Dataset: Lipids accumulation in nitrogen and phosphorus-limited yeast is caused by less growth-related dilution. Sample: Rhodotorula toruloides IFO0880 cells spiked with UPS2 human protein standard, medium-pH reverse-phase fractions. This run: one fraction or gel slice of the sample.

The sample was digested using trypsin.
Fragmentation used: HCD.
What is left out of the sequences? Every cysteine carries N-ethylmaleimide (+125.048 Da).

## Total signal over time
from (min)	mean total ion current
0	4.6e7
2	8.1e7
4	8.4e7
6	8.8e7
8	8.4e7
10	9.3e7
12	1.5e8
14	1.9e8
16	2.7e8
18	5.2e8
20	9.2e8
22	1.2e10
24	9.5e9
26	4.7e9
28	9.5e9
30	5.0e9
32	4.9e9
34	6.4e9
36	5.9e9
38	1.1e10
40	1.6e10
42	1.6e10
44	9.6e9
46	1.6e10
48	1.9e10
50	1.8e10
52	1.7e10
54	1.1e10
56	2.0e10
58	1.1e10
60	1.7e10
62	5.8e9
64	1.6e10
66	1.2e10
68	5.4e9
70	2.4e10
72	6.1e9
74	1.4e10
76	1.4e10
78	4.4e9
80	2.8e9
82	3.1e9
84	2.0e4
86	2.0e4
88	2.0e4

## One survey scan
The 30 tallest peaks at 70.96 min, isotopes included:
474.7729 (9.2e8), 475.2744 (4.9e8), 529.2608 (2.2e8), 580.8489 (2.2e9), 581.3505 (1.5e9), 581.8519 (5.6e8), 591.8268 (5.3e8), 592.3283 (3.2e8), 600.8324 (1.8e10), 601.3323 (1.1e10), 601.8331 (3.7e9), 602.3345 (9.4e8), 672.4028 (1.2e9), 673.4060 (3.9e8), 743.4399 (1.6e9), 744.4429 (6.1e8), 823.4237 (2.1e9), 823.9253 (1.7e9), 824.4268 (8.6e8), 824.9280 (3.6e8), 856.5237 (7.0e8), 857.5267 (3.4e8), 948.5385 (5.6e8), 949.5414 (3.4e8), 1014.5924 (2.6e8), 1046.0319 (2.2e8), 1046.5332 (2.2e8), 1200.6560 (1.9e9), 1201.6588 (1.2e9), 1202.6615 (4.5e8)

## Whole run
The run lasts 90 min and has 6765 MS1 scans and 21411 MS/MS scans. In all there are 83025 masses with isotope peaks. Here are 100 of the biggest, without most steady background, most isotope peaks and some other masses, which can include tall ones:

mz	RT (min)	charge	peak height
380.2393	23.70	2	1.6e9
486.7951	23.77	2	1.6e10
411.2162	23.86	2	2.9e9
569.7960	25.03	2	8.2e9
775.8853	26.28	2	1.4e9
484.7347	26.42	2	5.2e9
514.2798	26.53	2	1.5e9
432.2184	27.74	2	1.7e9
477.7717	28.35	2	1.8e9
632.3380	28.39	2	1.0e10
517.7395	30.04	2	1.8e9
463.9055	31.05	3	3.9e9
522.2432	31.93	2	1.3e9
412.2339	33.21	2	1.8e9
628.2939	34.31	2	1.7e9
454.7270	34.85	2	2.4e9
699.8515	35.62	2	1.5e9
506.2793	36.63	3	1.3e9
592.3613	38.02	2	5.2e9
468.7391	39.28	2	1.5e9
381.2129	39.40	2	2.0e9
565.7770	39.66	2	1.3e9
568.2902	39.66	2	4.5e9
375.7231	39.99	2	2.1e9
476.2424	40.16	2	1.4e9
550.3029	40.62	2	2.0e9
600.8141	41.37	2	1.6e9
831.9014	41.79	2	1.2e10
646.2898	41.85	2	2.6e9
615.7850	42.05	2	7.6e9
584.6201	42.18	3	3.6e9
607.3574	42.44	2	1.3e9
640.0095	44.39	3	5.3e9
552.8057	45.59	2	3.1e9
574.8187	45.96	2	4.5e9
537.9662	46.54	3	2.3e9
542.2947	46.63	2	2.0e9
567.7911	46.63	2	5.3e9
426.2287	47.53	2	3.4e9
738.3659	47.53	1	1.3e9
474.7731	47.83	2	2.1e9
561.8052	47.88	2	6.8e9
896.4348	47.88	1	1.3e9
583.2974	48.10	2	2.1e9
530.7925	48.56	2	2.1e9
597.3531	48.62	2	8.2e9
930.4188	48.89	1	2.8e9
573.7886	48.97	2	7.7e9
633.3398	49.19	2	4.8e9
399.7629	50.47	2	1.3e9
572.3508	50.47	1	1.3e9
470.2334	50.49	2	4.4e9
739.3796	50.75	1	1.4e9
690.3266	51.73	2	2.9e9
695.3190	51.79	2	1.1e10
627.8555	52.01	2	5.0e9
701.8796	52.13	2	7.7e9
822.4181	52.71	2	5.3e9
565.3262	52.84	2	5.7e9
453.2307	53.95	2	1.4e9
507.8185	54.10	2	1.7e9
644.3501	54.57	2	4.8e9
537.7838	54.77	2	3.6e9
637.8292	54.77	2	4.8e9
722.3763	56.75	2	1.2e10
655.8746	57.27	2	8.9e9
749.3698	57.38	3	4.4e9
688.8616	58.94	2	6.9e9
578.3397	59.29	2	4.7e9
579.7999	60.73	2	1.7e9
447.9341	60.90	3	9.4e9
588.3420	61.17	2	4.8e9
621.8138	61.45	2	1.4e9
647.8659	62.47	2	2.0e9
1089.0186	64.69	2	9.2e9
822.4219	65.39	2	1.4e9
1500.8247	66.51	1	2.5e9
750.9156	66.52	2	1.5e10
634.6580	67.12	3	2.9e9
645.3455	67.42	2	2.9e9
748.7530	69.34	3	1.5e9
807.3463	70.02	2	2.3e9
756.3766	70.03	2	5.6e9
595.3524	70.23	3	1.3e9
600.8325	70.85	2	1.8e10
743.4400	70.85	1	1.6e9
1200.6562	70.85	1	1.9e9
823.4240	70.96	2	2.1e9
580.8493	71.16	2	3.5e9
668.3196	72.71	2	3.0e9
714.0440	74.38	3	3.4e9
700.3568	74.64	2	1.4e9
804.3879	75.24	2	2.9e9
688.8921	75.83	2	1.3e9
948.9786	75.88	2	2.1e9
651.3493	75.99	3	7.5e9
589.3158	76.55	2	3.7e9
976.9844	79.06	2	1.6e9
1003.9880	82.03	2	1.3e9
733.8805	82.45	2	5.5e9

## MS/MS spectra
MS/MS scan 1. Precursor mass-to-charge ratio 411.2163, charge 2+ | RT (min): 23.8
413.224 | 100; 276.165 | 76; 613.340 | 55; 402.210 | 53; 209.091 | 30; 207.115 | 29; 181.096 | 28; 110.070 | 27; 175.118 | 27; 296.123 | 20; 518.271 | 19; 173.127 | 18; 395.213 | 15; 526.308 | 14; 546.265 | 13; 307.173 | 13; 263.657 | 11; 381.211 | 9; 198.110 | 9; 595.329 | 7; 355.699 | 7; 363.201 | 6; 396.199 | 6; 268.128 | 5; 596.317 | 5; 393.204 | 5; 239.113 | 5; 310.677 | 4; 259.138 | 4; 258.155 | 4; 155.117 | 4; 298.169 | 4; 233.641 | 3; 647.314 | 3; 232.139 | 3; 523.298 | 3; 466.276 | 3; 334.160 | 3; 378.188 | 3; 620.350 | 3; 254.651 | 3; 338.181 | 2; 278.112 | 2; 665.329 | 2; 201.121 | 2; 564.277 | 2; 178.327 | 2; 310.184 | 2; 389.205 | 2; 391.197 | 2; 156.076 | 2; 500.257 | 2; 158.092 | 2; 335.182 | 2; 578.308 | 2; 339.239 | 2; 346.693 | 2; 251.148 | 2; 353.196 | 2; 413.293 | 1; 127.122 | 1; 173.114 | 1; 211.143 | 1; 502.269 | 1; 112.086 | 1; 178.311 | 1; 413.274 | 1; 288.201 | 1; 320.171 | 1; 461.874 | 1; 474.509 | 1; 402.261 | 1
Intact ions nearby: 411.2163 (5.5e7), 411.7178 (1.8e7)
Putative peptide: [-17.0265]-QPSLHTR
Estimated probability: 0.99
From: BY PROTMAP: gi|472585755|gb|EMS23306.1| voltage-dependent ion-selective channel [Rhodosporidium toruloides NP11] gi|647400558|emb|CDR46128.1| RHTO0S12e00760g1_1 [Rhodosporidium toruloides] (FGENESH: predicted gene_14.240, A0A0K3CMF3)
Fragment ions: {"immonium H": 110.070, "immonium R-NH3": 112.086, "y(1)-NH3+": 158.092, "internal SL-CO": 173.127, "y(1)+": 175.118, "a(2)+": 181.096, "internal SL": 201.121, "b(2)+": 209.091, "internal HT": 239.113, "internal LH": 251.148, "y(4)-H2O++": 254.651, "y(2)-H2O+": 258.155, "y(2)-NH3+": 259.138, "y(4)++": 263.657, "a(3)+": 268.128, "y(2)+": 276.165, "b(3)-H2O+": 278.112, "b(3)+": 296.123, "y(5)-H2O++": 298.169, "y(5)++": 307.173, "internal SLH-H2O": 320.171, "internal SLH": 338.181, "y(6)-H2O++": 346.693, "y(6)++": 355.699, "b(4)-H2O+": 391.197, "y(3)-H2O+": 395.213, "y(3)-NH3+": 396.199, "p-H2O++": 402.210, "y(3)+": 413.224, "a(5)+": 518.271, "y(4)+": 526.308, "b(5)+": 546.265, "y(5)-H2O+": 595.329, "y(5)-NH3+": 596.317, "y(5)+": 613.340, "b(6)+": 647.314}

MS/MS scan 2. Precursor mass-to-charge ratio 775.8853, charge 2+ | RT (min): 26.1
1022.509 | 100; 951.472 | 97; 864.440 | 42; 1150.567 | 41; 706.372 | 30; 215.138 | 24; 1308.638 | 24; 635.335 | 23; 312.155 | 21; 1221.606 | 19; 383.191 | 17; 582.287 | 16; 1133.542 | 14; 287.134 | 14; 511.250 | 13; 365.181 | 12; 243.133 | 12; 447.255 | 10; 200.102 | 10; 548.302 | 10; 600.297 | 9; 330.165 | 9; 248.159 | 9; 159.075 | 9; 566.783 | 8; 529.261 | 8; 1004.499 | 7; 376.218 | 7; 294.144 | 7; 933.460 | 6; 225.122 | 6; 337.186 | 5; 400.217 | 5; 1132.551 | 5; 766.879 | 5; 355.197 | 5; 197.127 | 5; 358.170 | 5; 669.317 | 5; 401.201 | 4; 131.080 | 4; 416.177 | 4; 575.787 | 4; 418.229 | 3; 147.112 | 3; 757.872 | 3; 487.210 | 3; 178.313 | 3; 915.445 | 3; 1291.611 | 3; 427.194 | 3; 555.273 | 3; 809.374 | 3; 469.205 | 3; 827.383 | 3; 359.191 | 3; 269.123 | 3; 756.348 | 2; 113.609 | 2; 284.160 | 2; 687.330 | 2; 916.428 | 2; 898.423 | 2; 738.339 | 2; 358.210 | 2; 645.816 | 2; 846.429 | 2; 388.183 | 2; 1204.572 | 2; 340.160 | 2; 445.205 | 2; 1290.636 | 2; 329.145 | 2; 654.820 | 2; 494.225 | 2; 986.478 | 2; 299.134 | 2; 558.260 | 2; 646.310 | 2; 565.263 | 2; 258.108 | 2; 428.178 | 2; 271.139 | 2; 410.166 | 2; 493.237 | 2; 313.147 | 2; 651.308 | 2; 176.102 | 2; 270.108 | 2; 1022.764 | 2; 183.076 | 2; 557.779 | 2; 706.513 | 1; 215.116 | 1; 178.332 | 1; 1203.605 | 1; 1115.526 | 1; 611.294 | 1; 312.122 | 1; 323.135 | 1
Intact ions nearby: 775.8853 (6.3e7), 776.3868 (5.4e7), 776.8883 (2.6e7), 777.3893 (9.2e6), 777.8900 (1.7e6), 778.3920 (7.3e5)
Putative peptide: ELSAQASSAASTAQTK
Estimated probability: 0.99
From: AMP-activated protein kinase glycogen-binding domain-containing protein (AAT19DRAFT_14961, A0A2T0A9D1)
Fragment ions: {"internal SA-CO": 131.080, "y(1)+": 147.112, "internal SA": 159.075, "internal AQ": 200.102, "a(2)+": 215.138, "b(2)-H2O+": 225.122, "b(2)+": 243.133, "y(2)+": 248.159, "internal SAQ-H2O": 269.123, "internal AQA": 271.139, "internal SAQ": 287.134, "b(3)-H2O+": 312.155, "b(3)+": 330.165, "internal SAQA": 358.170, "y(3)-H2O+": 358.210, "y(3)-NH3+": 359.191, "y(3)+": 376.218, "b(4)-H2O+": 383.191, "internal STAQ": 388.183, "internal LSAQ": 400.217, "b(4)+": 401.201, "y(4)+": 447.255, "b(5)-H2O+": 511.250, "b(5)+": 529.261, "y(5)+": 548.302, "y(12)-H2O++": 566.783, "y(12)++": 575.787, "b(6)-H2O+": 582.287, "b(6)+": 600.297, "y(6)+": 635.335, "y(14)-H2O++": 645.816, "y(14)-NH3++": 646.310, "y(14)++": 654.820, "b(7)-H2O+": 669.317, "b(7)+": 687.330, "y(7)+": 706.372, "b(8)-H2O+": 756.348, "p-H2O++": 766.879, "b(9)-H2O+": 827.383, "y(9)-H2O+": 846.429, "y(9)+": 864.440, "b(10)-H2O+": 898.423, "b(10)+": 916.428, "y(10)-H2O+": 933.460, "y(10)+": 951.472, "y(11)-H2O+": 1004.499, "y(11)+": 1022.509, "y(12)-H2O+": 1132.551, "y(12)-NH3+": 1133.542, "y(12)+": 1150.567, "y(13)-NH3+": 1204.572, "y(13)+": 1221.606, "y(14)-H2O+": 1290.636, "y(14)-NH3+": 1291.611, "y(14)+": 1308.638}

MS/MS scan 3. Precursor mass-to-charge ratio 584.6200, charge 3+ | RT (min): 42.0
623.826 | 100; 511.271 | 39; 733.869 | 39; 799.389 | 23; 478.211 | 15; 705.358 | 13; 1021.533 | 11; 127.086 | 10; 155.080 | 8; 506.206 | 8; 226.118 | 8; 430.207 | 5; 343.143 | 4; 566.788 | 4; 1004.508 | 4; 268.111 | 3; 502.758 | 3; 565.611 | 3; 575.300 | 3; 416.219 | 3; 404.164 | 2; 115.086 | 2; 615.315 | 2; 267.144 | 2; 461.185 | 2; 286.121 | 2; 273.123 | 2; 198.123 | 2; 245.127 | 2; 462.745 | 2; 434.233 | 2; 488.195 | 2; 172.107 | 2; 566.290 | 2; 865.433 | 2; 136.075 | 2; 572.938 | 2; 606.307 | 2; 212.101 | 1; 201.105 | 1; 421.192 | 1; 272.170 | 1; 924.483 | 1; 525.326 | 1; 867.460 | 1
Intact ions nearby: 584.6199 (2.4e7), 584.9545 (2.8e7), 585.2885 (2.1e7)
Putative peptide: GPMGYPQPGPGGMPRPR
Estimated probability: 0.99
From: Polyadenylate-binding protein (AAT19DRAFT_14549, A0A2T0A8G4)
Fragment ions: {"a(2)+": 127.086, "immonium Y": 136.075, "b(2)+": 155.080, "internal PQ-CO": 198.123, "internal GPG": 212.101, "internal PQ": 226.118, "b(3)-H2O+": 268.111, "y(2)+": 272.170, "b(3)+": 286.121, "b(4)+": 343.143, "y(8)++": 434.233, "y(9)++": 462.745, "a(5)+": 478.211, "b(5)-H2O+": 488.195, "y(10)-NH3++": 502.758, "b(5)+": 506.206, "y(10)++": 511.271, "y(4)+": 525.326, "y(16)+++": 565.611, "y(11)-NH3++": 566.788, "y(11)++": 575.300, "y(12)-NH3++": 615.315, "y(12)++": 623.826, "y(13)++": 705.358, "y(14)++": 733.869, "y(15)++": 799.389, "y(8)+": 867.460, "y(9)+": 924.483, "y(10)-NH3+": 1004.508, "y(10)+": 1021.533}

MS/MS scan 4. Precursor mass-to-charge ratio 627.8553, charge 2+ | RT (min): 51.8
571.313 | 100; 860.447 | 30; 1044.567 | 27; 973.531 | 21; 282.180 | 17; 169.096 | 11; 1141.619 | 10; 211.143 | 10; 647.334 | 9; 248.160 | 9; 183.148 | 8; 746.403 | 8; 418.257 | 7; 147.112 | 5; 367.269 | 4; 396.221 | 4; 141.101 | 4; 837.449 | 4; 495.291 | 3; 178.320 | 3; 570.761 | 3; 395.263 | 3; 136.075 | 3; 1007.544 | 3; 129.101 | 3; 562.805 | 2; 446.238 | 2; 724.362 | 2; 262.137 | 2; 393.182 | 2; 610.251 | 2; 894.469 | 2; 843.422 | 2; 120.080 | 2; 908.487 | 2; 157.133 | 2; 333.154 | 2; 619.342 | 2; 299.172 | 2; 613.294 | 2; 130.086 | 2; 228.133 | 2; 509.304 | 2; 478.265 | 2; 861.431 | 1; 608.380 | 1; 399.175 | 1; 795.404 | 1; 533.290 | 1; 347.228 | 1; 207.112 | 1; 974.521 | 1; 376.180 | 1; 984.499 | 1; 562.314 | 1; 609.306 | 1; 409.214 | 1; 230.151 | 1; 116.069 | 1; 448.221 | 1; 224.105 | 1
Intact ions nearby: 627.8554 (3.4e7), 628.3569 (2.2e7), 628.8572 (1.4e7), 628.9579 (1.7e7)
Putative peptide: IPAINVNDAVTK
Estimated probability: 0.99
From: Adenosylhomocysteinase (AAT19DRAFT_12912, A0A2T0AD12)
Fragment ions: {"y(1)-H2O+": 129.101, "y(1)-NH3+": 130.086, "internal PA-CO": 141.101, "y(1)+": 147.112, "internal PA": 169.096, "a(2)+": 183.148, "b(2)+": 211.143, "internal IN": 228.133, "y(2)-H2O+": 230.151, "y(2)+": 248.160, "b(3)+": 282.180, "internal AIN": 299.172, "y(3)+": 347.228, "a(4)+": 367.269, "b(4)+": 395.263, "internal PAIN": 396.221, "y(9)-H2O++": 478.265, "internal PAINV": 495.291, "b(5)+": 509.304, "y(5)+": 533.290, "y(11)-H2O++": 562.314, "y(11)-NH3++": 562.805, "y(11)++": 571.313, "b(6)+": 608.380, "p-NH3++": 619.342, "y(6)+": 647.334, "y(7)+": 746.403, "b(8)+": 837.449, "y(8)-NH3+": 843.422, "y(8)+": 860.447, "b(9)+": 908.487, "y(9)+": 973.531, "b(10)+": 1007.544, "y(10)+": 1044.567, "y(11)+": 1141.619}

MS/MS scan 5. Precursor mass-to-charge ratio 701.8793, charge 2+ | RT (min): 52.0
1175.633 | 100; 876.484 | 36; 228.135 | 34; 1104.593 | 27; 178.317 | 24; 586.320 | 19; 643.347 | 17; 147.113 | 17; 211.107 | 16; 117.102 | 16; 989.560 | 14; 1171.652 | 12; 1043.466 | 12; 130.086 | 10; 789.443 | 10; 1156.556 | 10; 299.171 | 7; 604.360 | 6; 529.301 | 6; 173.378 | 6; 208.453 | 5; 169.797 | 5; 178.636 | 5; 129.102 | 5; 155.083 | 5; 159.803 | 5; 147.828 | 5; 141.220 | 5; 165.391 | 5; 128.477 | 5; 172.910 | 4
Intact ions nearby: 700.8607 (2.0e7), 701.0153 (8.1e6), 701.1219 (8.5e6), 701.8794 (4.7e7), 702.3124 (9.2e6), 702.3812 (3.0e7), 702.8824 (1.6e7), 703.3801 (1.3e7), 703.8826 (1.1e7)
Putative peptide: VQADLSNLNSTLK
Estimated probability: 0.99
From: ATP synthase subunit d, mitochondrial (AAT19DRAFT_14912, A0A2T0A9B8)
Fragment ions: {"y(1)-H2O+": 129.102, "y(1)-NH3+": 130.086, "y(1)+": 147.113, "b(2)-NH3+": 211.107, "b(2)+": 228.135, "b(3)+": 299.171, "y(12)-H2O++": 643.347, "y(7)+": 789.443, "y(8)+": 876.484, "y(9)+": 989.560, "y(10)+": 1104.593, "y(11)+": 1175.633}

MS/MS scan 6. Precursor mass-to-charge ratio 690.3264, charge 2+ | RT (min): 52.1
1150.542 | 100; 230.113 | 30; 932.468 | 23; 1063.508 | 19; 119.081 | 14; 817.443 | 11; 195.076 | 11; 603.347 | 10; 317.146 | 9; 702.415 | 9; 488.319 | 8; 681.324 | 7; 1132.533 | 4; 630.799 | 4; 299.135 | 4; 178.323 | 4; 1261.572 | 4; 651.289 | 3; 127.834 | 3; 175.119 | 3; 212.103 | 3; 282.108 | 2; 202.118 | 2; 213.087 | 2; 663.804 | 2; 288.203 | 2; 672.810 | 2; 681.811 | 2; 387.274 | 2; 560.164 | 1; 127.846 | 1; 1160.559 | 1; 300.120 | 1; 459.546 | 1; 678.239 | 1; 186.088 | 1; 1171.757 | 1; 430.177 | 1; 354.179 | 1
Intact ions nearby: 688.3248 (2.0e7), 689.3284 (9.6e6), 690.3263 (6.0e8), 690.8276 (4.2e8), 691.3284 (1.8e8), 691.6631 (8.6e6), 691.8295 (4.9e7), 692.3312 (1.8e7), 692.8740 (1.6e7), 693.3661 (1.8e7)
Putative peptide: TQSMDDVDTVLR
Estimated probability: 0.99
From: homocitrate synthase (AAT19DRAFT_14856, A0A2T0A909)
Fragment ions: {"y(1)+": 175.119, "a(2)+": 202.118, "b(2)-H2O+": 212.103, "b(2)-NH3+": 213.087, "b(2)+": 230.113, "y(2)+": 288.203, "b(3)-H2O+": 299.135, "b(3)-NH3+": 300.120, "b(3)+": 317.146, "y(3)+": 387.274, "b(4)-H2O+": 430.177, "y(4)+": 488.319, "y(5)+": 603.347, "y(11)-H2O++": 630.799, "b(6)+": 678.239, "p-H2O++": 681.324, "p-NH3++": 681.811, "y(6)+": 702.415, "y(7)+": 817.443, "y(8)+": 932.468, "y(9)+": 1063.508, "y(10)-H2O+": 1132.533, "y(10)+": 1150.542, "y(11)-NH3+": 1261.572}

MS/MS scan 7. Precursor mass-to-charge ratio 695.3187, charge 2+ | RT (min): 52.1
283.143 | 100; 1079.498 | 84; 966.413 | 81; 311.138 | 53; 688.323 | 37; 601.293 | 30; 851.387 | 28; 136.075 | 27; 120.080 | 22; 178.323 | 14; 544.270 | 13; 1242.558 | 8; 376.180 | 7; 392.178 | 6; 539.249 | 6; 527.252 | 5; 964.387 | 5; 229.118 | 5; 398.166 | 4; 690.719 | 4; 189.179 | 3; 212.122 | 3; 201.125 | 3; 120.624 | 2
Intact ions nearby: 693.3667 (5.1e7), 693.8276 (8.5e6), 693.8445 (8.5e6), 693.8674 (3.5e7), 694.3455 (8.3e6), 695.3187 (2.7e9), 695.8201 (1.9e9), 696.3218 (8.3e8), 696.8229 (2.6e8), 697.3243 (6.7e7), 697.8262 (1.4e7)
Putative peptide: FYIDYSGPANDK
Estimated probability: 0.99
From: 60S ribosomal protein l22 (FGENESH: predicted gene_7.402, A0A0K3CLS2)
Fragment ions: {"immonium F": 120.080, "immonium Y": 136.075, "internal ID-CO": 201.125, "internal ID": 229.118, "a(2)+": 283.143, "b(2)+": 311.138, "y(3)+": 376.180, "internal YID": 392.178, "internal PAND": 398.166, "b(4)+": 539.249, "y(5)+": 544.270, "y(6)+": 601.293, "y(7)+": 688.323, "y(8)+": 851.387, "y(9)+": 966.413, "y(10)+": 1079.498, "y(11)+": 1242.558}

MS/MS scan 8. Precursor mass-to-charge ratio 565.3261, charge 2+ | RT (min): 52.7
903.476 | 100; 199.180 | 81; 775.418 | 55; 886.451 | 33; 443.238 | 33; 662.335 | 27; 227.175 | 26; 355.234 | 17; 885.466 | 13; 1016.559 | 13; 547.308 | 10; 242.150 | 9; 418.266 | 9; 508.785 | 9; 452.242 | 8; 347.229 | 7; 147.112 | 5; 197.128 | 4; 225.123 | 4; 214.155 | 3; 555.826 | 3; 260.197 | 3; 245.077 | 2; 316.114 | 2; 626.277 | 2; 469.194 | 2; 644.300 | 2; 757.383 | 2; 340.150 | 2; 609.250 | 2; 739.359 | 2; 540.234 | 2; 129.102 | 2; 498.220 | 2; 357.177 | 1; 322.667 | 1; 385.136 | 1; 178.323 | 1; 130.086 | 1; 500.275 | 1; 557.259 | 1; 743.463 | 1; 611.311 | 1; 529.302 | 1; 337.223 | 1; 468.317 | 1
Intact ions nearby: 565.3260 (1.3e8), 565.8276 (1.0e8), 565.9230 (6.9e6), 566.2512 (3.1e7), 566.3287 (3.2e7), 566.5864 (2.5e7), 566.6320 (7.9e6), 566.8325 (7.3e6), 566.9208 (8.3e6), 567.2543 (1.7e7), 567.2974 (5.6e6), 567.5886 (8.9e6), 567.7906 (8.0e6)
Putative peptide: IIQLDEASIK
Estimated probability: 0.99
From: Xylose reductase (FGENESH: predicted gene_11.74, A0A0K3CLY8)
Fragment ions: {"y(1)-H2O+": 129.102, "y(1)-NH3+": 130.086, "y(1)+": 147.112, "a(2)+": 199.180, "internal IQ-CO": 214.155, "b(2)+": 227.175, "internal IQ": 242.150, "internal DE": 245.077, "y(2)+": 260.197, "internal DEA": 316.114, "y(6)-H2O++": 322.667, "b(3)-H2O+": 337.223, "y(3)+": 347.229, "b(3)+": 355.234, "internal QLD": 357.177, "y(4)+": 418.266, "y(8)-H2O++": 443.238, "y(8)++": 452.242, "b(4)+": 468.317, "y(9)-NH3++": 500.275, "y(9)++": 508.785, "y(5)-H2O+": 529.302, "y(5)+": 547.308, "y(6)+": 662.335, "y(7)+": 775.418, "y(8)-H2O+": 885.466, "y(8)-NH3+": 886.451, "y(8)+": 903.476, "y(9)+": 1016.559}

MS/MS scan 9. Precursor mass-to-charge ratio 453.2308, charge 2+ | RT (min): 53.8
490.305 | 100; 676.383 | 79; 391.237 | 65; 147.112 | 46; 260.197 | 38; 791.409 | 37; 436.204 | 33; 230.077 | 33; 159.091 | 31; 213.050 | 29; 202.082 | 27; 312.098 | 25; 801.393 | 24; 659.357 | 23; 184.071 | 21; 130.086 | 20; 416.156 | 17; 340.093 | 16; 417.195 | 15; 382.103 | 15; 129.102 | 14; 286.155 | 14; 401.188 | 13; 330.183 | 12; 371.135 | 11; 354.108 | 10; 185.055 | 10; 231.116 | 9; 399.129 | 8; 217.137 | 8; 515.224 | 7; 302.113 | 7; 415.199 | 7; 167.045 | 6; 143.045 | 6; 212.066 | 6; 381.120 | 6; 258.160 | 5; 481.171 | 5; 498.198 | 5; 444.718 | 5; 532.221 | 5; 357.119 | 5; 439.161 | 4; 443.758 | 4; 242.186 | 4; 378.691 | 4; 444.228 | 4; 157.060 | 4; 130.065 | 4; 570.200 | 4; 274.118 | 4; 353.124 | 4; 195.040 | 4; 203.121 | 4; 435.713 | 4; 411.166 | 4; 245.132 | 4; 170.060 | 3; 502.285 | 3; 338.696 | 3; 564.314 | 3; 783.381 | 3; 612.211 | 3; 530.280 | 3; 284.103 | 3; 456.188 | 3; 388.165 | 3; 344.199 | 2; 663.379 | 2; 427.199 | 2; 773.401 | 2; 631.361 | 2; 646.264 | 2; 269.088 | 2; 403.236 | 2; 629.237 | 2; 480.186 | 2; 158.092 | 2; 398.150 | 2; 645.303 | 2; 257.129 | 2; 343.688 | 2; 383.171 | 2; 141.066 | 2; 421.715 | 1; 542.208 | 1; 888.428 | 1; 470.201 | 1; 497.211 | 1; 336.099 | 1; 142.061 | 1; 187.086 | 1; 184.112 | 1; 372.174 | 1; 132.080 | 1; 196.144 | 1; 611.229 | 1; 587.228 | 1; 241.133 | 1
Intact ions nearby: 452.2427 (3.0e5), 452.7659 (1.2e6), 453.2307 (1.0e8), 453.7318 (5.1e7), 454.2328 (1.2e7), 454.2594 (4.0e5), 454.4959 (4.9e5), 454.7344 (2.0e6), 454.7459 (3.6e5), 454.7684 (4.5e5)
Putative peptide: NDWVMIK
Estimated probability: 0.99
From: BY PROTMAP: gi|342319576|gb|EGU11523.1| 60S ribosomal protein L3 [Rhodotorula glutinis ATCC 204091] (FGENESH: predicted gene_6.36, A0A0K3CE84)
Fragment ions: {"y(1)-H2O+": 129.102, "y(1)-NH3+": 130.086, "y(1)+": 147.112, "immonium W": 159.091, "a(2)+": 202.082, "internal VM-CO": 203.121, "b(2)-H2O+": 212.066, "b(2)-NH3+": 213.050, "internal MI-CO": 217.137, "b(2)+": 230.077, "internal VM": 231.116, "y(2)-H2O+": 242.186, "internal MI": 245.132, "internal WV-CO": 258.160, "y(2)+": 260.197, "internal DW-CO": 274.118, "internal WV": 286.155, "internal DW": 302.113, "y(5)-NH3++": 330.183, "y(5)++": 338.696, "internal VMI": 344.199, "a(3)+": 388.165, "y(3)+": 391.237, "b(3)-H2O+": 398.150, "b(3)-NH3+": 399.129, "b(3)+": 416.156, "internal WVM": 417.195, "p-H2O++": 444.228, "p-NH3++": 444.718, "y(4)+": 490.305, "b(4)-H2O+": 497.211, "b(4)-NH3+": 498.198, "b(4)+": 515.224, "internal WVMI": 530.280, "internal DWVM": 532.221, "b(5)-NH3+": 629.237, "b(5)+": 646.264, "y(5)-NH3+": 659.357, "y(5)+": 676.383, "y(6)-H2O+": 773.401, "y(6)+": 791.409}

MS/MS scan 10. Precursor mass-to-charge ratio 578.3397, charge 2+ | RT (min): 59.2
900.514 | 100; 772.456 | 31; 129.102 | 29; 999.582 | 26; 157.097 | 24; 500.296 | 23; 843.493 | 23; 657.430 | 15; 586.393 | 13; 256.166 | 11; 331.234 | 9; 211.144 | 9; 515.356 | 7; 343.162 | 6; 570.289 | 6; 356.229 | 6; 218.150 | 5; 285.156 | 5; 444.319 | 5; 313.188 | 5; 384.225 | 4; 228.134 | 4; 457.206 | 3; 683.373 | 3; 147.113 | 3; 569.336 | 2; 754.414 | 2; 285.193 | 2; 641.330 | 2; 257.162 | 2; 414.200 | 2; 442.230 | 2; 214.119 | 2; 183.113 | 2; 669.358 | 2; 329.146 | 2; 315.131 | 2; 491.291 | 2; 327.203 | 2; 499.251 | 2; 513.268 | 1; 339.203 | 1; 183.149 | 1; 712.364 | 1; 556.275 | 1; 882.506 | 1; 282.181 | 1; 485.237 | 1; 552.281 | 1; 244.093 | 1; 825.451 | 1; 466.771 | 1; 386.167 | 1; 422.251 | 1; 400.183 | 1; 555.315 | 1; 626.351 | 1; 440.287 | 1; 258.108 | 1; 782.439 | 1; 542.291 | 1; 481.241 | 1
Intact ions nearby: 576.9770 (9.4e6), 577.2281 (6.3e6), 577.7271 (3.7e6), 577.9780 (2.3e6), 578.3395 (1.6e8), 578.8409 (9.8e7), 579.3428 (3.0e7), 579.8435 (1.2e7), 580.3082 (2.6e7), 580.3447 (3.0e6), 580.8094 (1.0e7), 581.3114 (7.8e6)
Putative peptide: GVVGADAAAILAK
Estimated probability: 0.99
From: 60S ribosomal protein l24 (Rt10032_c12g4751, A0A511KMJ6)
Fragment ions: {"a(2)+": 129.102, "y(1)+": 147.113, "b(2)+": 157.097, "internal AAA": 214.119, "y(2)+": 218.150, "internal VGA": 228.134, "internal GAD": 244.093, "b(3)+": 256.166, "internal ADA": 258.108, "a(4)+": 285.193, "b(4)+": 313.188, "internal GADA": 315.131, "internal VVGA": 327.203, "internal ADAA": 329.146, "y(3)+": 331.234, "internal VGAD": 343.162, "a(5)+": 356.229, "b(5)+": 384.225, "y(9)++": 422.251, "y(4)+": 444.319, "b(6)-H2O+": 481.241, "y(11)-H2O++": 491.291, "b(6)+": 499.251, "y(11)++": 500.296, "y(5)+": 515.356, "a(7)+": 542.291, "b(7)-H2O+": 552.281, "p-H2O++": 569.336, "b(7)+": 570.289, "y(6)+": 586.393, "b(8)+": 641.330, "y(7)+": 657.430, "b(9)+": 712.364, "y(8)+": 772.456, "b(10)+": 825.451, "y(9)+": 843.493, "y(10)-H2O+": 882.506, "y(10)+": 900.514, "y(11)+": 999.582}

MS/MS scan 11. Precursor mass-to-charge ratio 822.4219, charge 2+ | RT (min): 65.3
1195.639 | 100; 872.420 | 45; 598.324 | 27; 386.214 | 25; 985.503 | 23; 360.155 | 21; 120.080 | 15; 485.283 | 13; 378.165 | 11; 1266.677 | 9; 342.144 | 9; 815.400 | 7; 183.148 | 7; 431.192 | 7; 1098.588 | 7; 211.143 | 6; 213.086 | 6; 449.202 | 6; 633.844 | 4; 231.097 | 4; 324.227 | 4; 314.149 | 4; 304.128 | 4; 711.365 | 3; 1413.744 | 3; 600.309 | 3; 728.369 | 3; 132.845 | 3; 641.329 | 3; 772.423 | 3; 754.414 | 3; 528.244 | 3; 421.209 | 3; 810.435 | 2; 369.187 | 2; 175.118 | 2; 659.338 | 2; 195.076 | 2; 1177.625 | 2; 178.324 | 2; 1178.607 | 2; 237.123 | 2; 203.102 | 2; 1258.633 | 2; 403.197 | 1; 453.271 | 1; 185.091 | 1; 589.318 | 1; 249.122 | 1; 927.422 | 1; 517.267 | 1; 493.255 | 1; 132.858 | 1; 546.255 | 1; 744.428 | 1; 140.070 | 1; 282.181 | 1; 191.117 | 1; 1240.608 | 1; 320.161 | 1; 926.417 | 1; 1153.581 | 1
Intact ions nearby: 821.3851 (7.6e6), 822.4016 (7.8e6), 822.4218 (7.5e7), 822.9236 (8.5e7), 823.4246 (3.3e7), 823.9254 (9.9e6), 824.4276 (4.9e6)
Putative peptide: ETFAPLLGSQDVPNR
Estimated probability: 0.65
Not ruled out: ETFAPILGSQDVPNR, probability 0.35
The I/L forms fit the peaks equally well.
From: Sulfide:quinone oxidoreductase, mitochondrial (AAT19DRAFT_13564, A0A2T0ABX1)
Fragment ions, taking the likeliest candidate: {"immonium F": 120.080, "y(1)+": 175.118, "internal PL-CO": 183.148, "a(2)+": 203.102, "internal PL": 211.143, "b(2)-H2O+": 213.086, "b(2)+": 231.097, "internal TF": 249.122, "internal APL": 282.181, "internal TFA": 320.161, "internal PLL": 324.227, "b(3)-H2O+": 360.155, "y(3)-NH3+": 369.187, "b(3)+": 378.165, "y(3)+": 386.214, "a(4)+": 421.209, "b(4)-H2O+": 431.192, "b(4)+": 449.202, "y(4)+": 485.283, "y(9)++": 493.255, "b(5)-H2O+": 528.244, "b(5)+": 546.255, "y(11)-H2O++": 589.318, "y(11)++": 598.324, "y(5)+": 600.309, "y(12)++": 633.844, "b(6)-H2O+": 641.329, "b(6)+": 659.338, "y(6)+": 728.369, "a(7)+": 744.428, "b(7)-H2O+": 754.414, "b(7)+": 772.423, "y(7)+": 815.400, "y(8)+": 872.420, "y(9)+": 985.503, "y(10)+": 1098.588, "y(11)-H2O+": 1177.625, "y(11)-NH3+": 1178.607, "y(11)+": 1195.639, "b(12)-H2O+": 1240.608, "b(12)+": 1258.633, "y(12)+": 1266.677, "y(13)+": 1413.744}

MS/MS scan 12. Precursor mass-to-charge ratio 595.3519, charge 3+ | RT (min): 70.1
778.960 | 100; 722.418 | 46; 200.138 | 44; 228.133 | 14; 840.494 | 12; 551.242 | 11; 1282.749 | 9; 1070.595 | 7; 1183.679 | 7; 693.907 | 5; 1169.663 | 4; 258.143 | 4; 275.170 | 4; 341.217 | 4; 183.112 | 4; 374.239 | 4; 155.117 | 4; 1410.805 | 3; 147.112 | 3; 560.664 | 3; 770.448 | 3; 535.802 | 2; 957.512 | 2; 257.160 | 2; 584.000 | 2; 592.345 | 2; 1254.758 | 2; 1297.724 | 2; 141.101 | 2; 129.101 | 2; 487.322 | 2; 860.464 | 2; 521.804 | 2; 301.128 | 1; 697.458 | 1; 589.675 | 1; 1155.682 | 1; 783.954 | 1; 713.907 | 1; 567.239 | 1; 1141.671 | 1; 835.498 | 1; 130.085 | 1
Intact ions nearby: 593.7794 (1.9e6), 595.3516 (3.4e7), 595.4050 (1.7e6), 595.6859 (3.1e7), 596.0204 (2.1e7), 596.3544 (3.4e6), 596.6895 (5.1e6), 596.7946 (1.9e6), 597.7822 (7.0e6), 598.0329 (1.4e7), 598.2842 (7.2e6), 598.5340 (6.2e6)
Putative peptide: NILGGTVFREPIIVQK
Estimated probability: 0.99
From: isocitrate dehydrogenase (NADP(+)) (FGENESH: predicted gene_15.66, A0A0K3CMN9)
Fragment ions: {"y(1)-H2O+": 129.101, "y(1)-NH3+": 130.085, "y(1)+": 147.112, "a(2)+": 200.138, "b(2)+": 228.133, "y(2)-H2O+": 257.160, "y(2)-NH3+": 258.143, "y(2)+": 275.170, "b(3)+": 341.217, "y(3)+": 374.239, "y(4)+": 487.322, "p-NH3+++": 589.675, "y(12)++": 693.907, "y(6)+": 697.458, "y(13)-NH3++": 713.907, "y(13)++": 722.418, "y(14)-NH3++": 770.448, "y(14)++": 778.960, "y(15)++": 835.498, "b(12)+": 1297.724, "b(13)+": 1410.805}

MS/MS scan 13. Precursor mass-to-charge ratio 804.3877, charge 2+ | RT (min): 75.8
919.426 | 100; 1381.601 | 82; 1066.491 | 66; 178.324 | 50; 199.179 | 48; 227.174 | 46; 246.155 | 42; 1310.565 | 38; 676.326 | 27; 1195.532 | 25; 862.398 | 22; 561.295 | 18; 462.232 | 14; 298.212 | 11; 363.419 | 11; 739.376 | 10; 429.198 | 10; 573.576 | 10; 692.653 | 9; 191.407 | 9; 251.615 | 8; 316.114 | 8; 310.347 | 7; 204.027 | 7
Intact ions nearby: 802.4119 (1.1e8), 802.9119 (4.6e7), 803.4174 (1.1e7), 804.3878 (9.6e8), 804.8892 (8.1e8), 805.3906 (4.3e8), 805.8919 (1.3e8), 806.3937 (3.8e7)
Putative peptide: ILADEFGWDVTDAR
Estimated probability: 0.99
From: Elongation factor 2 (AAT19DRAFT_14093, A0A2T0AAN7)
Fragment ions: {"a(2)+": 199.179, "b(2)+": 227.174, "y(2)+": 246.155, "b(3)+": 298.212, "internal ADE": 316.114, "internal LADE": 429.198, "y(4)+": 462.232, "y(5)+": 561.295, "y(6)+": 676.326, "y(7)+": 862.398, "y(8)+": 919.426, "y(9)+": 1066.491, "y(10)+": 1195.532, "y(11)+": 1310.565, "y(12)+": 1381.601}

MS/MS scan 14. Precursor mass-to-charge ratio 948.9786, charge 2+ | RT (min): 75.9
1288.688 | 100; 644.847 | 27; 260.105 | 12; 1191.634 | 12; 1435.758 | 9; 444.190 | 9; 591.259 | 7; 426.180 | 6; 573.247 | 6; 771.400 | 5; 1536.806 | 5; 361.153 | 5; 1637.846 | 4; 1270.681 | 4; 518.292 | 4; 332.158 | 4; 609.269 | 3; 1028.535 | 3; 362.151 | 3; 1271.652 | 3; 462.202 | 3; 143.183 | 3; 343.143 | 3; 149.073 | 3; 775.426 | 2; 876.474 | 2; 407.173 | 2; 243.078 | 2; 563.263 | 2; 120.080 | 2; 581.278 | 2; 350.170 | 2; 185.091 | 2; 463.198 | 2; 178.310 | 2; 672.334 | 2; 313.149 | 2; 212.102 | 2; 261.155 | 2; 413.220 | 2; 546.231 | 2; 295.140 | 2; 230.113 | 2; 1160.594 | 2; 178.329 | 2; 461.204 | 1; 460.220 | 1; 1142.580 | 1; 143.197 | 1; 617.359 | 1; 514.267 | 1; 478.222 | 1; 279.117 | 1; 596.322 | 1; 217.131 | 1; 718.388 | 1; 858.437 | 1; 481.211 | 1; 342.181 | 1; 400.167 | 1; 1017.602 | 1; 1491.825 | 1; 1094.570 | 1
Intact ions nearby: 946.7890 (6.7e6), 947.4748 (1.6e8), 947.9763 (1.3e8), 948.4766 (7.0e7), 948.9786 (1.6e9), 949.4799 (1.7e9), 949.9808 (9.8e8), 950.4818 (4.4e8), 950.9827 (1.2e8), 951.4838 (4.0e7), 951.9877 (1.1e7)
Putative peptide: MQTTFPPFATSAVSGLNK
Estimated probability: 0.99
From: Mitochondrial carrier domain-containing protein (AAT19DRAFT_8889, A0A2T0AIH6)
Fragment ions: {"immonium F": 120.080, "internal QT-H2O": 212.102, "internal QT": 230.113, "b(2)-NH3+": 243.078, "b(2)+": 260.105, "y(2)+": 261.155, "internal TTF-H2O": 332.158, "internal FPP": 342.181, "b(3)-H2O+": 343.143, "internal TTF": 350.170, "b(3)+": 361.153, "internal PPFA": 413.220, "b(4)-H2O+": 444.190, "b(4)+": 462.202, "internal PPFAT": 514.267, "y(5)+": 518.292, "b(5)-H2O+": 591.259, "y(12)++": 596.322, "b(5)+": 609.269, "y(6)+": 617.359, "y(13)++": 644.847, "y(14)++": 718.388, "y(8)+": 775.426, "y(9)+": 876.474, "y(11)+": 1094.570, "y(12)+": 1191.634, "y(13)-H2O+": 1270.681, "y(13)-NH3+": 1271.652, "y(13)+": 1288.688, "y(14)+": 1435.758, "y(15)+": 1536.806, "y(16)+": 1637.846}

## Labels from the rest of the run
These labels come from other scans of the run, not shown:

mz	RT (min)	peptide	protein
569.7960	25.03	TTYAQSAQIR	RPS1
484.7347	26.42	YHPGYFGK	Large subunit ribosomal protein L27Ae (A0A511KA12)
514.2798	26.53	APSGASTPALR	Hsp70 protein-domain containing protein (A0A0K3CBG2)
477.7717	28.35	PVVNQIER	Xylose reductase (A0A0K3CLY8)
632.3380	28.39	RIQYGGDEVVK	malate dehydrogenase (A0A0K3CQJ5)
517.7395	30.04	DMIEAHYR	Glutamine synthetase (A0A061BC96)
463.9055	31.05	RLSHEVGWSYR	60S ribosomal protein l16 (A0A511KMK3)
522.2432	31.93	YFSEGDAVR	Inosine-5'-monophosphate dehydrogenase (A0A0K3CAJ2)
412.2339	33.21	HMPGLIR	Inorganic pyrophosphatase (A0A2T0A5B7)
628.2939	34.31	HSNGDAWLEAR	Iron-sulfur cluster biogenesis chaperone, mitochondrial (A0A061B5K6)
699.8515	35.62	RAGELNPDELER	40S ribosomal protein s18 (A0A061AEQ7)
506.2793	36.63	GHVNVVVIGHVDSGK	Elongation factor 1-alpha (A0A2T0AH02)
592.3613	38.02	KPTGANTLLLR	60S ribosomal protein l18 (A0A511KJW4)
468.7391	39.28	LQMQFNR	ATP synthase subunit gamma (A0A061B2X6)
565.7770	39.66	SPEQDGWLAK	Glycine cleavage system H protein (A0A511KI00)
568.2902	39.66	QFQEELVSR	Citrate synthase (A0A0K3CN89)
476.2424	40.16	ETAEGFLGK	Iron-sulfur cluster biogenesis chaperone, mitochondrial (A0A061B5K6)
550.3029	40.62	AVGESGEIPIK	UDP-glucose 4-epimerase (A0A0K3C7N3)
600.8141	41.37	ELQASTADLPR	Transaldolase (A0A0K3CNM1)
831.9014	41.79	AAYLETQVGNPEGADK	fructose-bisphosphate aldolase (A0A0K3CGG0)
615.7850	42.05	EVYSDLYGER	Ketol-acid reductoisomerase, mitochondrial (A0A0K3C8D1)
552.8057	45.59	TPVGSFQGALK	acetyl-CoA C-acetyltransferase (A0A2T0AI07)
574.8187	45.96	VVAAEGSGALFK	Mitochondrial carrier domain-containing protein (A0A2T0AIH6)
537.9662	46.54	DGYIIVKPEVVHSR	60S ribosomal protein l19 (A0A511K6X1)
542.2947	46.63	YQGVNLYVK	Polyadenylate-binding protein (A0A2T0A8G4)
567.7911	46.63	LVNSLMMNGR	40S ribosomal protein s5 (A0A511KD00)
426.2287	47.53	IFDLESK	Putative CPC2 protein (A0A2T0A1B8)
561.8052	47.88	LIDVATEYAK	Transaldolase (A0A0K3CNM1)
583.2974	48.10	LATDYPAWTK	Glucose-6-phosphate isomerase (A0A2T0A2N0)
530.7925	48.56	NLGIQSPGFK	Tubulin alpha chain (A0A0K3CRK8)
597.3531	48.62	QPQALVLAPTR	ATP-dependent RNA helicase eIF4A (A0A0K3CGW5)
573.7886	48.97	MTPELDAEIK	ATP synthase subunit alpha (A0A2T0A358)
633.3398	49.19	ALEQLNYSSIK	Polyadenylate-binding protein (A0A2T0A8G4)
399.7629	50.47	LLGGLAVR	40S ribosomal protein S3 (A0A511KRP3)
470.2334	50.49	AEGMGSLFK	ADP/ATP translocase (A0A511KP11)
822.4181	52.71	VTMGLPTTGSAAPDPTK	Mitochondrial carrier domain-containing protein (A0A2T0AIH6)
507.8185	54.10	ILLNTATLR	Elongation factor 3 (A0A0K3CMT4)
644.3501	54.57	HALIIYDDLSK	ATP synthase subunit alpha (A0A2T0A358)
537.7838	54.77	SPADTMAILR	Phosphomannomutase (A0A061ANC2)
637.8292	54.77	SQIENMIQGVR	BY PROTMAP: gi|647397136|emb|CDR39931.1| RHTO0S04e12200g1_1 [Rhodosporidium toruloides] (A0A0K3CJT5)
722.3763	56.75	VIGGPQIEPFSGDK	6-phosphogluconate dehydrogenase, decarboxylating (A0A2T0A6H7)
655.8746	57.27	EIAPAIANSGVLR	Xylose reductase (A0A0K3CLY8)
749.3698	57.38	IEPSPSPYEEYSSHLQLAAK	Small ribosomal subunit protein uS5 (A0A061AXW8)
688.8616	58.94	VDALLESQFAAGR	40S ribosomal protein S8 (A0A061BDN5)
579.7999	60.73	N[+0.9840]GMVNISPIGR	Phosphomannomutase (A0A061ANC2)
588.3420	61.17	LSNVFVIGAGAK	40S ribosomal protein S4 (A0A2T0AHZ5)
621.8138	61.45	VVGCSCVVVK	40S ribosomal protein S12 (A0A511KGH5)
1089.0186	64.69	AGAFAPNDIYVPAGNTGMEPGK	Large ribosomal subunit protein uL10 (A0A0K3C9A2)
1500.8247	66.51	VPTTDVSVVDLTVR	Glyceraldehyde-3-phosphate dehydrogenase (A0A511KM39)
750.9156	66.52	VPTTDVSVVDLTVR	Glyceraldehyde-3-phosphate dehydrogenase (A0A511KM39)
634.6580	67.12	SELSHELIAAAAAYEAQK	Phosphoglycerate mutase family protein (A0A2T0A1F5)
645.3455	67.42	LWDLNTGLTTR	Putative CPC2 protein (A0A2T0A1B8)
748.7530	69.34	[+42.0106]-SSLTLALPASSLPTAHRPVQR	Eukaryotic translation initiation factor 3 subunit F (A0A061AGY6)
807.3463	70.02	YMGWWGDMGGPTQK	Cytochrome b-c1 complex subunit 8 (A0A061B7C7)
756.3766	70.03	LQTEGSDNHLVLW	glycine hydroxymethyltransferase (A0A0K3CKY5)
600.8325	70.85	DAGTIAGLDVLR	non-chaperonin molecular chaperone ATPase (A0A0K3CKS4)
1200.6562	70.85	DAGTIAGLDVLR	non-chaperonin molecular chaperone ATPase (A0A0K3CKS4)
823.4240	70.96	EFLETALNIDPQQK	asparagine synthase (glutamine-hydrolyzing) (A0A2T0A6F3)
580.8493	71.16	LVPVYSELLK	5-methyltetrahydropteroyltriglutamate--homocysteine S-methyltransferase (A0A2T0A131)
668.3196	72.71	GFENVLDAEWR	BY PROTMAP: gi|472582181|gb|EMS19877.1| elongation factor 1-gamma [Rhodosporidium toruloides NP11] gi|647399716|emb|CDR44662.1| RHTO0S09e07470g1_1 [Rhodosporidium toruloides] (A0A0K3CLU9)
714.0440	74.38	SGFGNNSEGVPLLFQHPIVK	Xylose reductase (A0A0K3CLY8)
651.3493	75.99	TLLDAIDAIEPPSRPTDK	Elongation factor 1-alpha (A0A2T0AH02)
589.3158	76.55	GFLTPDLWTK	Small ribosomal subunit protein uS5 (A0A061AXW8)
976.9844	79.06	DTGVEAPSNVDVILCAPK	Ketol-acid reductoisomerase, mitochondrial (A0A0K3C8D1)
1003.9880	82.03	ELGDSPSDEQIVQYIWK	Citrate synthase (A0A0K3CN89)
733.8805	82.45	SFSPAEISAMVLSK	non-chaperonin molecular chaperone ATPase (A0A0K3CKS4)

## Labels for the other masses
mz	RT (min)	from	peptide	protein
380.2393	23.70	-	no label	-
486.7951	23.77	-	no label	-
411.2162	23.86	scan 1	[-17.0265]-QPSLHTR	BY PROTMAP: gi|472585755|gb|EMS23306.1| voltage-dependent ion-selective channel [Rhodosporidium toruloides NP11] gi|647400558|emb|CDR46128.1| RHTO0S12e00760g1_1 [Rhodosporidium toruloides] (A0A0K3CMF3)
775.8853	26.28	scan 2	ELSAQASSAASTAQTK	AMP-activated protein kinase glycogen-binding domain-containing protein (A0A2T0A9D1)
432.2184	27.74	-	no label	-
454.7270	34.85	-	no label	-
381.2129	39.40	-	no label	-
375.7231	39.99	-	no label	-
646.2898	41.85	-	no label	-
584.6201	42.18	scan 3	GPMGYPQPGPGGMPRPR	Polyadenylate-binding protein (A0A2T0A8G4)
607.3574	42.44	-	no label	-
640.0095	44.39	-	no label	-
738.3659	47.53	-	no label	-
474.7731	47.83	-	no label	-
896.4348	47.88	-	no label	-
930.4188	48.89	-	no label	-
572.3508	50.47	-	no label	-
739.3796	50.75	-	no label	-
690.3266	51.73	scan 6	TQSMDDVDTVLR	homocitrate synthase (A0A2T0A909)
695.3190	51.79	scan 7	FYIDYSGPANDK	60S ribosomal protein l22 (A0A0K3CLS2)
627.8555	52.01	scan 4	IPAINVNDAVTK	Adenosylhomocysteinase (A0A2T0AD12)
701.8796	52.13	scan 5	VQADLSNLNSTLK	ATP synthase subunit d, mitochondrial (A0A2T0A9B8)
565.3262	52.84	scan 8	IIQLDEASIK	Xylose reductase (A0A0K3CLY8)
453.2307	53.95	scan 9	NDWVMIK	BY PROTMAP: gi|342319576|gb|EGU11523.1| 60S ribosomal protein L3 [Rhodotorula glutinis ATCC 204091] (A0A0K3CE84)
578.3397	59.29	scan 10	GVVGADAAAILAK	60S ribosomal protein l24 (A0A511KMJ6)
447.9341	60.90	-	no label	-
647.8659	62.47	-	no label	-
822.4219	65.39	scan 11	ETFAPLLGSQDVPNR (I or L uncertain)	Sulfide:quinone oxidoreductase, mitochondrial (A0A2T0ABX1)
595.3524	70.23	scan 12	NILGGTVFREPIIVQK	isocitrate dehydrogenase (NADP(+)) (A0A0K3CMN9)
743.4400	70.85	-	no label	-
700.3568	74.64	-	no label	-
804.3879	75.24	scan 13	ILADEFGWDVTDAR	Elongation factor 2 (A0A2T0AAN7)
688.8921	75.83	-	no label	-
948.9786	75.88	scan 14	MQTTFPPFATSAVSGLNK	Mitochondrial carrier domain-containing protein (A0A2T0AIH6)

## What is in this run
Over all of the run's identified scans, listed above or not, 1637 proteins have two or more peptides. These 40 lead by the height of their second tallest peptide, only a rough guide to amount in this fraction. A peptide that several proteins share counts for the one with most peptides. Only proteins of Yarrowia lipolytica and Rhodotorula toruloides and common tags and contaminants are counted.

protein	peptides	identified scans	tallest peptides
Xylose reductase (FGENESH: predicted gene_11.74, A0A0K3CLY8)	23	61	8.9e9 5.7e9 3.4e9
non-chaperonin molecular chaperone ATPase (FGENESH: predicted gene_9.267, A0A0K3CKS4)	22	55	1.8e10 5.5e9 5.1e8
ATP synthase subunit alpha (AAT19DRAFT_16359, A0A2T0A358)	14	46	7.7e9 4.8e9 1.1e9
Mitochondrial carrier domain-containing protein (AAT19DRAFT_8889, A0A2T0AIH6)	13	35	5.3e9 4.5e9 2.1e9
Small ribosomal subunit protein uS5 (FGENESH: predicted gene_3.548, A0A061AXW8)	13	46	4.4e9 3.7e9 3.4e8
Polyadenylate-binding protein (AAT19DRAFT_14549, A0A2T0A8G4)	26	75	4.8e9 3.6e9 2.0e9
ATP synthase subunit beta (RHTO0S_15e02234g, A0A061BL56)	18	46	3.9e9 3.2e9 1.1e9
Putative CPC2 protein (AAT19DRAFT_9909, A0A2T0A1B8)	10	30	3.4e9 2.9e9 3.9e8
Small ribosomal subunit protein eS1 (RPS1, A0A2T0A0D2)	11	28	8.2e9 2.2e9 2.6e8
asparagine synthase (glutamine-hydrolyzing) (AAT19DRAFT_15137, A0A2T0A6F3)	8	20	2.1e9 1.9e9 2.1e8
Phosphomannomutase (RHTO0S_01e17150g, A0A061ANC2)	5	12	3.6e9 1.7e9 1.1e9
Transaldolase (FGENESH: predicted gene_12.96, A0A0K3CNM1)	13	26	6.8e9 1.6e9 1.5e8
Ketol-acid reductoisomerase, mitochondrial (FGENESH: predicted gene_1.723, A0A0K3C8D1)	6	19	7.6e9 1.6e9 3.0e8
Iron-sulfur cluster biogenesis chaperone, mitochondrial (RHTO0S_10e00210g, A0A061B5K6)	11	22	1.7e9 1.4e9 3.9e7
Elongation factor 1-alpha (AAT19DRAFT_12693, A0A2T0AH02)	31	111	7.5e9 1.3e9 2.1e8
Citrate synthase (FGENESH: predicted gene_15.241, A0A0K3CN89)	13	25	4.5e9 1.3e9 7.7e8
5-methyltetrahydropteroyltriglutamate--homocysteine S-methyltransferase (AAT19DRAFT_9825, A0A2T0A131)	28	58	3.5e9 1.2e9 6.2e8
40S ribosomal protein S8 (RHTO0S_10e04632g, A0A061BDN5)	4	28	6.9e9 1.2e9 6.0e6
glycine hydroxymethyltransferase (FGENESH: predicted gene_10.321, A0A0K3CKY5)	18	45	5.6e9 1.0e9 9.4e8
Glutamine synthetase (RHTO0S_13e04434g, A0A061BC96)	8	28	1.8e9 1.0e9 1.8e8
ATP synthase subunit gamma (AAT19DRAFT_11958, A0A061B2X6)	3	9	1.5e9 1.0e9 5.4e6
Hsp70 protein-domain containing protein (FGENESH: predicted gene_3.284, A0A0K3CBG2)	9	16	1.5e9 9.7e8 6.1e7
BY PROTMAP: gi|472582181|gb|EMS19877.1| elongation factor 1-gamma [Rhodosporidium toruloides NP11] gi|647399716|emb|CDR44662.1| RHTO0S09e07470g1_1 [Rhodosporidium toruloides] (FGENESH: predicted gene_11.39, A0A0K3CLU9)	5	23	3.0e9 9.5e8 4.5e7
Glucose-6-phosphate isomerase (AAT19DRAFT_9589, A0A2T0A2N0)	9	13	2.1e9 9.4e8 4.8e7
Aminopeptidase (FGENESH: predicted gene_1.624, A0A0K3C7F8)	16	37	1.0e9 9.2e8 8.3e8
RHTO0S02e05600g1_1 (RHTO0S_02e05600g, A0A061AHT5)	6	17	1.1e9 9.2e8 2.8e8
Elongation factor 2 (AAT19DRAFT_14093, A0A2T0AAN7)	22	61	2.9e9 9.1e8 6.7e8
Nucleolar protein 56 (RHTO0S_05e08856g, A0A061ATF1)	5	7	9.0e8 7.6e8 3.7e7
acetylglutamate kinase (FGENESH: predicted gene_10.67, A0A0K3CIA0)	17	27	8.6e8 7.5e8 5.2e8
Pyruvate carboxylase (FGENESH: predicted gene_9.320, A0A0K3CJJ9)	21	45	9.7e8 7.2e8 6.8e8
Adenosylhomocysteinase (AAT19DRAFT_12912, A0A2T0AD12)	6	9	5.0e9 7.2e8 1.1e8
homocitrate synthase (AAT19DRAFT_14856, A0A2T0A909)	12	29	2.9e9 6.6e8 2.0e8
Eukaryotic translation initiation factor 3 subunit F (RHTO0S_02e01442g, A0A061AGY6)	11	15	1.5e9 6.5e8 5.0e7
Sm protein B (AAT19DRAFT_9599, A0A2T0A2P0)	6	6	8.1e8 6.2e8 2.9e7
RHTO0S01e03026g1_1 (FGENESH: predicted gene_10.223, A0A061AJW1)	2	8	7.1e8 6.0e8
threonine synthase (FGENESH: predicted gene_11.46, A0A0K3CJ45)	5	11	6.9e8 5.9e8 1.8e8
Succinate dehydrogenase [ubiquinone] flavoprotein subunit, mitochondrial (AAT19DRAFT_16281, A0A2T0A2W7)	6	10	7.5e8 5.8e8 5.8e7
Elongation factor 3 (FGENESH: predicted gene_12.28, A0A0K3CMT4)	26	33	1.7e9 5.6e8 3.5e8
isocitrate dehydrogenase (NADP(+)) (FGENESH: predicted gene_15.66, A0A0K3CMN9)	10	21	1.3e9 5.6e8 2.8e8
60S ribosomal protein l23 (FGENESH: predicted gene_9.274, A0A061AUT5)	5	17	5.8e8 5.2e8 1.0e8